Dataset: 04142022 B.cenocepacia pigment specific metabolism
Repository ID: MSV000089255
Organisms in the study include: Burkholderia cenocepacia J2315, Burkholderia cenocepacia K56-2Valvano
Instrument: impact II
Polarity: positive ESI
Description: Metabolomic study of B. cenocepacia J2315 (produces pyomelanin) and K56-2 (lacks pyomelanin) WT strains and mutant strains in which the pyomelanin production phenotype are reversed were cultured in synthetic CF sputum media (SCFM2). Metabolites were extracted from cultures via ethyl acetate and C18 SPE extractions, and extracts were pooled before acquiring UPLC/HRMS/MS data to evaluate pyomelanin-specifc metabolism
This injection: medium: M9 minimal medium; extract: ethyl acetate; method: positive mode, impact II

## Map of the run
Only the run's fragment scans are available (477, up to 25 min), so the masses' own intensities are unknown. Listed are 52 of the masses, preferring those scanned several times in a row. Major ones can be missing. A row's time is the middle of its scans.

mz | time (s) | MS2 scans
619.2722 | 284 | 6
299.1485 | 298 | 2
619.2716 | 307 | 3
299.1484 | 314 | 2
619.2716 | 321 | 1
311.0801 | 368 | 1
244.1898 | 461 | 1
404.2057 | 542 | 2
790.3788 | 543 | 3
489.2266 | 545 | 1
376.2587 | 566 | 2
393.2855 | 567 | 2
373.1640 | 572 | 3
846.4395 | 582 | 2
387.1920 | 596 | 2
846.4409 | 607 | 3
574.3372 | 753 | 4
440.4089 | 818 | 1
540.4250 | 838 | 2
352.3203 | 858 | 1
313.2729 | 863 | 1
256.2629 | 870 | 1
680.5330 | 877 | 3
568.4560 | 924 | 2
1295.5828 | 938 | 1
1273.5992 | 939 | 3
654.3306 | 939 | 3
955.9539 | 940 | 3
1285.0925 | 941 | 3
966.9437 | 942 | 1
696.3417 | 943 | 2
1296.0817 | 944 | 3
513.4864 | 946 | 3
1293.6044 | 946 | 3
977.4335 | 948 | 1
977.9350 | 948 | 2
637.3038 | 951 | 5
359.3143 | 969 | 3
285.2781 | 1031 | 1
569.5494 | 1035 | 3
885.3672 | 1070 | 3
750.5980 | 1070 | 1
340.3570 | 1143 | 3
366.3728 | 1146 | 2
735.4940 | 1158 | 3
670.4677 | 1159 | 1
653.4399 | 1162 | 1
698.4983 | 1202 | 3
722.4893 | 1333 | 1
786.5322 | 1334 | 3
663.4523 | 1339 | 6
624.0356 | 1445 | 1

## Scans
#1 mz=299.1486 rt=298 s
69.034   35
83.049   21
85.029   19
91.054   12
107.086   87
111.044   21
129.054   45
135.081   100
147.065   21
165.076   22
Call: Likely formula C15H22O6 ([M+H]+, ion C15H23O6+).
Peak assignments: 69.034 C4H5O+; 83.049 C5H7O+; 85.029 C4H5O2+; 91.054 C7H7+; 107.086 C8H11+; 111.044 C6H7O2+; 129.054 C6H9O3+; 135.081 C9H11O+; 147.065 C6H11O4+; 165.076 C6H13O5+
Ranked candidates for C15H22O6 [M+H]+: 0.14 Cc1ccc(C2OCC(O)C(C(O)C(O)CO)O2)cc1C; 0.11 Cc1ccc(C2OC(CO)C(O)C(C(O)CO)O2)cc1C; 0.05 Cc1ccc(C2OCC(O)C(C(O)C(O)CO)O2)c(C)c1; 0.70 none of these

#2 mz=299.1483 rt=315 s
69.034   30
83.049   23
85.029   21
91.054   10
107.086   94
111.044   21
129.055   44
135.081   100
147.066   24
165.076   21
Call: Likely formula C15H22O6 ([M+H]+, ion C15H23O6+).
Peak assignments: 69.034 C4H5O+; 83.049 C5H7O+; 85.029 C4H5O2+; 91.054 C7H7+; 107.086 C8H11+; 111.044 C6H7O2+; 129.055 C6H9O3+; 135.081 C9H11O+; 147.066 C6H11O4+; 165.076 C6H13O5+
Ranked candidates for C15H22O6 [M+H]+: 0.14 Cc1ccc(C2OCC(O)C(C(O)C(O)CO)O2)cc1C; 0.11 Cc1ccc(C2OC(CO)C(O)C(C(O)CO)O2)cc1C; 0.05 Cc1ccc(C2OCC(O)C(C(O)C(O)CO)O2)c(C)c1; 0.70 none of these

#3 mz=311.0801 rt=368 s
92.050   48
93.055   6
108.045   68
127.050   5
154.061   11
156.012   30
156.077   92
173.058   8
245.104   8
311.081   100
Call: [M+H]+, C12H14N4O4S, COc1cc(NS(=O)(=O)c2ccc(N)cc2)nc(OC)n1, Sulfadimethoxine [level 2] The spectrum does not separate it from Sulfadoxine (COc1ncnc(NS(=O)(=O)c2ccc(N)cc2)c1OC).
Peak assignments: 92.050 C6H6N+; 108.045 C6H6NO+; 127.050 C5H7N2O2+; 154.061 C6H8N3O2+; 156.012 C6H6NO2S+; 156.077 C6H10N3O2+; 245.104 C12H13N4O2+; 311.081 precursor

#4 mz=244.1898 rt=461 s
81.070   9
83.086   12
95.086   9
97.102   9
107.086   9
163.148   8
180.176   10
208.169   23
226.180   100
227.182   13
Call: Likely formula C13H25NO3 ([M+H]+, ion C13H26NO3+). Likely class: Fatty Acyls.
Peak assignments: 81.070 C6H9+; 83.086 C6H11+; 95.086 C7H11+; 97.102 C7H13+; 107.086 C8H11+; 163.148 C12H19+; 180.176 C12H22N+; 208.169 C13H22NO+; 226.180 C13H24NO2+
Ranked candidates for C13H25NO3 [M+H]+: 0.21 13-amino-13-oxotridecanoic acid, NC(=O)CCCCCCCCCCCC(=O)O (in silico); 0.79 none of these

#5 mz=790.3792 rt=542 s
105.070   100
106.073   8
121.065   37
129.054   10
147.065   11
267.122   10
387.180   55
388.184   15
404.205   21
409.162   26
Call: Likely formula C22H26O6 ([2M+NH4]+, ion C44H56NO12+). Another ion of the same compound would help confirm this.
Peak assignments: 105.070 C8H9+; 121.065 C8H9O+; 129.054 C6H9O3+; 147.065 C6H11O4+; 267.122 C14H19O5+; 387.180 C22H27O6+

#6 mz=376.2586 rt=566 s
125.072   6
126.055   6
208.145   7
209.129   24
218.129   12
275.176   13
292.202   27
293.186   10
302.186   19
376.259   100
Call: Likely CC(C)(C)C(=O)Nc1cc(NC(=O)C(C)(C)C)cc(NC(=O)C(C)(C)C)c1 (C21H33N3O3, [M+H]+).
Peak assignments: 125.072 C6H9N2O+; 126.055 C6H8NO2+; 208.145 C11H18N3O+; 209.129 C11H17N2O2+; 218.129 C12H16N3O+; 275.176 C16H23N2O2+ (*c1cc(NC(=O)C(C)(C)C)cc(NC(=O)C(C)(C)C)c1); 292.202 C16H26N3O2+ (*Nc1cc(NC(=O)C(C)(C)C)cc(NC(=O)C(C)(C)C)c1); 293.186 C16H25N2O3+; 302.186 C17H24N3O2+; 376.259 precursor
Ranked candidates for C21H33N3O3 [M+H]+: 0.71 CC(C)(C)C(=O)Nc1cc(NC(=O)C(C)(C)C)cc(NC(=O)C(C)(C)C)c1; 0.29 none of these

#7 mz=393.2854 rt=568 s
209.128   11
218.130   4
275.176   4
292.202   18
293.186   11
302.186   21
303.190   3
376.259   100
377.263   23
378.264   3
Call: Comes out with scan 6, and the two masses fit one molecule, C21H33N3O3, as [M+H]+ there and [M+NH4]+ here. Tentatively CC(C)(C)C(=O)Nc1cc(NC(=O)C(C)(C)C)cc(NC(=O)C(C)(C)C)c1 (C21H33N3O3, [M+NH4]+). Likely class: Benzene and substituted derivatives.
Peak assignments: 209.128 C11H17N2O2+; 292.202 C16H26N3O2+; 293.186 C16H25N2O3+; 302.186 C19H26O3+•; 376.259 C21H34N3O3+
Ranked candidates for C21H33N3O3 [M+NH4]+: 0.67 CC(C)(C)C(=O)Nc1cc(NC(=O)C(C)(C)C)cc(NC(=O)C(C)(C)C)c1; 0.05 N-[3,5-bis(2-methylbutanoylamino)phenyl]-2-methylbutanamide, CCC(C)C(=O)Nc1cc(NC(=O)C(C)CC)cc(NC(=O)C(C)CC)c1; 0.28 none of these

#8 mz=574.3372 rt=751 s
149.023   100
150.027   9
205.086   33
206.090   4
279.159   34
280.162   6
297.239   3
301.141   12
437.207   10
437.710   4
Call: Likely formula C16H22O4 ([2M+NH4]+, ion C32H48NO8+). Another ion of the same compound would help confirm this.
Peak assignments: 149.023 C8H5O3+; 205.086 C12H13O3+; 279.159 C16H23O4+; 437.207 C22H31NO8+•

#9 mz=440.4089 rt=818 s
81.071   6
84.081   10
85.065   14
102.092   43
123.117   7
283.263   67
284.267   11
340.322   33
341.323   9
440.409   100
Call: Likely formula C27H53NO3 ([M+H]+, ion C27H54NO3+).
Peak assignments: 81.071 C6H9+; 84.081 C5H10N+; 85.065 C5H9O+; 102.092 C5H12NO+; 123.117 C9H15+; 283.263 C18H35O2+; 340.322 C21H42NO2+; 440.409 precursor
Ranked candidates for C27H53NO3 [M+H]+: 0.20 CCCCCCCCCCCCCCCC(=O)OCCN1C(C)(C)CC(O)CC1(C)C (in silico); 0.80 none of these

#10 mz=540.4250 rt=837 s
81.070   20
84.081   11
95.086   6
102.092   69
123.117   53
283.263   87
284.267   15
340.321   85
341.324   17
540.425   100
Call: Likely formula C31H57NO6 ([M+H]+, ion C31H58NO6+).
Peak assignments: 81.070 C6H9+; 84.081 C5H10N+; 95.086 C7H11+; 102.092 C5H12NO+; 123.117 C9H15+; 283.263 C18H35O2+; 340.321 C21H42NO2+; 540.425 precursor
Ranked candidates for C31H57NO6 [M+H]+: 0.23 CCCCCCCCCCCCCCCC(=O)OCCN1C(C)(C)CC(OC(=O)CCC(=O)O)CC1(C)C (in silico); 0.77 none of these

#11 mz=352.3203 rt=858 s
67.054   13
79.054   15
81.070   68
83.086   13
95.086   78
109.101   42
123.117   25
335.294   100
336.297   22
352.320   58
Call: Tentatively the lipid FA 22:3 (C22H38O2, [M+NH4]+).
Peak assignments: 67.054 C5H7+; 79.054 C6H7+; 81.070 C6H9+; 83.086 C6H11+; 95.086 C7H11+; 109.101 C8H13+; 123.117 C9H15+; 335.294 C22H39O2+; 352.320 precursor

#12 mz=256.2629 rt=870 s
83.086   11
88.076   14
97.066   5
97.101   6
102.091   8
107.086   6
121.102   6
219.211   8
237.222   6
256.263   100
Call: Tentatively Palmitamide, CCCCCCCCCCCCCCCC(N)=O or a related isomer (C16H33NO, [M+H]+). Likely class: Fatty Acyls.
Peak assignments: 83.086 C6H11+; 88.076 C4H10NO+; 97.066 C6H9O+; 97.101 C7H13+; 102.091 C5H12NO+; 107.086 C8H11+; 121.102 C9H13+; 256.263 precursor

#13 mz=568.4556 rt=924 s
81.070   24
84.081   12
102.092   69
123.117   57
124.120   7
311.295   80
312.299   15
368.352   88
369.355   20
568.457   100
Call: Likely formula C33H61NO6 ([M+H]+, ion C33H62NO6+).
Peak assignments: 81.070 C6H9+; 84.081 C5H10N+; 102.092 C5H12NO+; 123.117 C9H15+; 311.295 C20H39O2+; 368.352 C23H46NO2+; 568.457 precursor
Ranked candidates for C33H61NO6 [M+H]+: 0.22 CCCCCCCCCCCCCCCCCC(=O)OCCN1C(C)(C)CC(OC(=O)CCC(=O)O)CC1(C)C (in silico); 0.78 none of these

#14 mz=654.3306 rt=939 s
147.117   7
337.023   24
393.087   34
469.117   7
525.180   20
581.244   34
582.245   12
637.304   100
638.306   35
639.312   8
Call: Tentatively CC(C)(C)c1ccc(OP2(=O)OCC3(CO2)COP(=O)(Oc2ccc(C(C)(C)C)cc2C(C)(C)C)OC3)c(C(C)(C)C)c1 (C33H50O8P2, [M+NH4]+). This scan alone may not settle the call.
Peak assignments: 147.117 C11H15+; 337.023 C11H15O8P2+; 393.087 C15H23O8P2+; 469.117 C21H27O8P2+; 525.180 C25H35O8P2+; 581.244 C29H43O8P2+; 637.304 C33H51O8P2+
Ranked candidates for C33H50O8P2 [M+NH4]+: 0.57 CC(C)(C)c1ccc(OP2(=O)OCC3(CO2)COP(=O)(Oc2ccc(C(C)(C)C)cc2C(C)(C)C)OC3)c(C(C)(C)C)c1; 0.43 none of these

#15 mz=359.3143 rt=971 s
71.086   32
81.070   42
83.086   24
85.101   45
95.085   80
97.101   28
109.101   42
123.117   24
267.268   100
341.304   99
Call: MG 18:0, C21H42O4, [M+H]+ (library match). The spectrum gives chain length, not branching or attachment site.
Peak assignments: 71.086 C5H11+; 81.070 C6H9+; 83.086 C6H11+; 85.101 C6H13+; 95.085 C7H11+; 97.101 C7H13+; 109.101 C8H13+; 123.117 C9H15+; 267.268 C18H35O+; 341.304 C21H41O3+

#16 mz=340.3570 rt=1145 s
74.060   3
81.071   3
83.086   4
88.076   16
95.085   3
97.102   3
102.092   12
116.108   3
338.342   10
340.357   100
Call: [M+H]+ of C22H45NO; probably Docosanamide, CCCCCCCCCCCCCCCCCCCCCC(N)=O or a near isomer. Likely class: Fatty Acyls.
Peak assignments: 74.060 C3H8NO+; 81.071 C6H9+; 83.086 C6H11+; 88.076 C4H10NO+; 95.085 C7H11+; 97.102 C7H13+; 102.092 C5H12NO+; 116.108 C6H14NO+; 340.357 precursor

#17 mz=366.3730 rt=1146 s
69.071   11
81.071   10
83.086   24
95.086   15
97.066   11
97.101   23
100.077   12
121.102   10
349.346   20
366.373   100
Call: Likely formula C24H47NO ([M+H]+, ion C24H48NO+). Likely class: Fatty Acyls.
Peak assignments: 69.071 C5H9+; 81.071 C6H9+; 83.086 C6H11+; 95.086 C7H11+; 97.066 C6H9O+; 97.101 C7H13+; 100.077 C5H10NO+; 121.102 C9H13+; 349.346 C24H45O+; 366.373 precursor

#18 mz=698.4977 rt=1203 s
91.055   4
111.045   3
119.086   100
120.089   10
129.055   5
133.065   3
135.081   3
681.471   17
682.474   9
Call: Likely formula C42H64O7 ([M+NH4]+, ion C42H68NO7+).
Peak assignments: 91.055 C7H7+; 119.086 C9H11+; 129.055 C6H9O3+; 681.471 C42H65O7+; 682.474 C41H64NO7+
Ranked candidates for C42H64O7 [M+NH4]+: 0.33 CCCCCCCCCCCCCCCCCC(=O)OCC(O)C1OC(c2ccc(C)c(C)c2)OC2COC(c3ccc(C)c(C)c3)OC21; 0.67 none of these

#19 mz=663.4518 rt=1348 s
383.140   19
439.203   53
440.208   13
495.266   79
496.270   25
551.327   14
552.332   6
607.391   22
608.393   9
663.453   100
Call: Neutral formula C42H63O4P ([M+H]+); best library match Tris(2,4-di-tert-butylphenyl)phosphate, SMILES CC(C)(C)c1ccc(OP(=O)(Oc2ccc(C(C)(C)C)cc2C(C)(C)C)Oc2ccc(C(C)(C)C)cc2C(C)(C)C)c(C(C)(C)C)c1. A positional isomer or stereoisomer could give the same spectrum.
Peak assignments: 383.140 C22H24O4P+; 439.203 C26H32O4P+; 495.266 C30H40O4P+; 551.327 C34H48O4P+; 607.391 C38H56O4P+; 663.453 precursor

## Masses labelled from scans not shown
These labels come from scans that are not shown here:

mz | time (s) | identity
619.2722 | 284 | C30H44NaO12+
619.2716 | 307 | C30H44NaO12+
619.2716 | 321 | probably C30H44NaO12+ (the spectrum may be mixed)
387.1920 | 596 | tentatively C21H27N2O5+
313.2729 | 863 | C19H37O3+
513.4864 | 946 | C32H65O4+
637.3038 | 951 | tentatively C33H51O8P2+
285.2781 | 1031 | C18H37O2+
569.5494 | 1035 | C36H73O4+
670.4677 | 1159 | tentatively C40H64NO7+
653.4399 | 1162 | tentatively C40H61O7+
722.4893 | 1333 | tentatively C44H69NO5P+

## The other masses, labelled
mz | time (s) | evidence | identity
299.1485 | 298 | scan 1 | probably C15H22O6 [M+H]+
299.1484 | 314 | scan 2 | probably C15H22O6 [M+H]+
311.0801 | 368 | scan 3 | putatively Sulfadimethoxine or an isomer, C12H14N4O4S [M+H]+, often an added standard
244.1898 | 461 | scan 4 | probably C13H25NO3 [M+H]+
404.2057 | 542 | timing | probably [M+NH4]+ of the molecule that gives 790.3788 (C22H26O6)
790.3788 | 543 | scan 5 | probably C22H26O6 [2M+NH4]+
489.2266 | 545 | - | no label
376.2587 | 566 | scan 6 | likely CC(C)(C)C(=O)Nc1cc(NC(=O)C(C)(C)C)cc(NC(=O)C(C)(C)C)c1, C21H33N3O3 [M+H]+, usually a lab contaminant
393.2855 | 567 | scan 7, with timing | probably [M+NH4]+ of the molecule that gives 376.2587 (C21H33N3O3), usually a lab contaminant
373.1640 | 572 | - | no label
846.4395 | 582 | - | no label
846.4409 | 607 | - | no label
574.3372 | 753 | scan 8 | probably C16H22O4 [2M+NH4]+
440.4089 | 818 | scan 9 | probably C27H53NO3 [M+H]+
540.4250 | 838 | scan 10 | probably C31H57NO6 [M+H]+
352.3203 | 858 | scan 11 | tentatively FA 22:3, C22H38O2 [M+NH4]+
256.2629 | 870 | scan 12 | tentatively Palmitamide or an isomer, C16H33NO [M+H]+, usually a lab contaminant
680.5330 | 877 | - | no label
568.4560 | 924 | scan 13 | probably C33H61NO6 [M+H]+
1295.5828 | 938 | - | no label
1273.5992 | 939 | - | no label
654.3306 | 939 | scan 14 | tentatively CC(C)(C)c1ccc(OP2(=O)OCC3(CO2)COP(=O)(Oc2ccc(C(C)(C)C)cc2C(C)(C)C)OC3)c(C(C)(C)C)c1, C33H50O8P2 [M+NH4]+, usually a lab contaminant
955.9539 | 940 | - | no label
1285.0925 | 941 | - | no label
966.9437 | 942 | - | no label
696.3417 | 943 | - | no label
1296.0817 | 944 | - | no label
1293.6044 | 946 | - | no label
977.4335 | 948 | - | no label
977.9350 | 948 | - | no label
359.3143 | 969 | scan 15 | putatively MG 18:0, C21H42O4 [M+H]+
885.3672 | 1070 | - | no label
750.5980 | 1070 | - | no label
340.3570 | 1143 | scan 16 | likely Docosanamide or an isomer, C22H45NO [M+H]+, usually a lab contaminant
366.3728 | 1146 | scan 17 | probably C24H47NO [M+H]+
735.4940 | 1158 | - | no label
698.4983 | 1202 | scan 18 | probably C42H64O7 [M+NH4]+
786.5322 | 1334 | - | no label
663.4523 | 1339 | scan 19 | putatively Tris(2,4-di-tert-butylphenyl)phosphate, C42H63O4P [M+H]+, usually a lab contaminant
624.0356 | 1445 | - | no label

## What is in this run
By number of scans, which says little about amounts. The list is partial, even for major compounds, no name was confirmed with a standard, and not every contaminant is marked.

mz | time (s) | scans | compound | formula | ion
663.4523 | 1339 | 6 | putatively Tris(2,4-di-tert-butylphenyl)phosphate, usually a lab contaminant | C42H63O4P | [M+H]+
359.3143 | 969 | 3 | putatively MG 18:0 | C21H42O4 | [M+H]+
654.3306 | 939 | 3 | tentatively CC(C)(C)c1ccc(OP2(=O)OCC3(CO2)COP(=O)(Oc2ccc(C(C)(C)C)cc2C(C)(C)C)OC3)c(C(C)(C)C)c1, usually a lab contaminant | C33H50O8P2 | [M+NH4]+
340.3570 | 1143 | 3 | likely Docosanamide or an isomer, usually a lab contaminant | C22H45NO | [M+H]+
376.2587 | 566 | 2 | likely CC(C)(C)C(=O)Nc1cc(NC(=O)C(C)(C)C)cc(NC(=O)C(C)(C)C)c1, usually a lab contaminant | C21H33N3O3 | [M+H]+
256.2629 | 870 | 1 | tentatively Palmitamide or an isomer, usually a lab contaminant | C16H33NO | [M+H]+
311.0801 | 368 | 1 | putatively Sulfadimethoxine or an isomer, often an added standard | C12H14N4O4S | [M+H]+
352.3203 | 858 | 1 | tentatively FA 22:3 | C22H38O2 | [M+NH4]+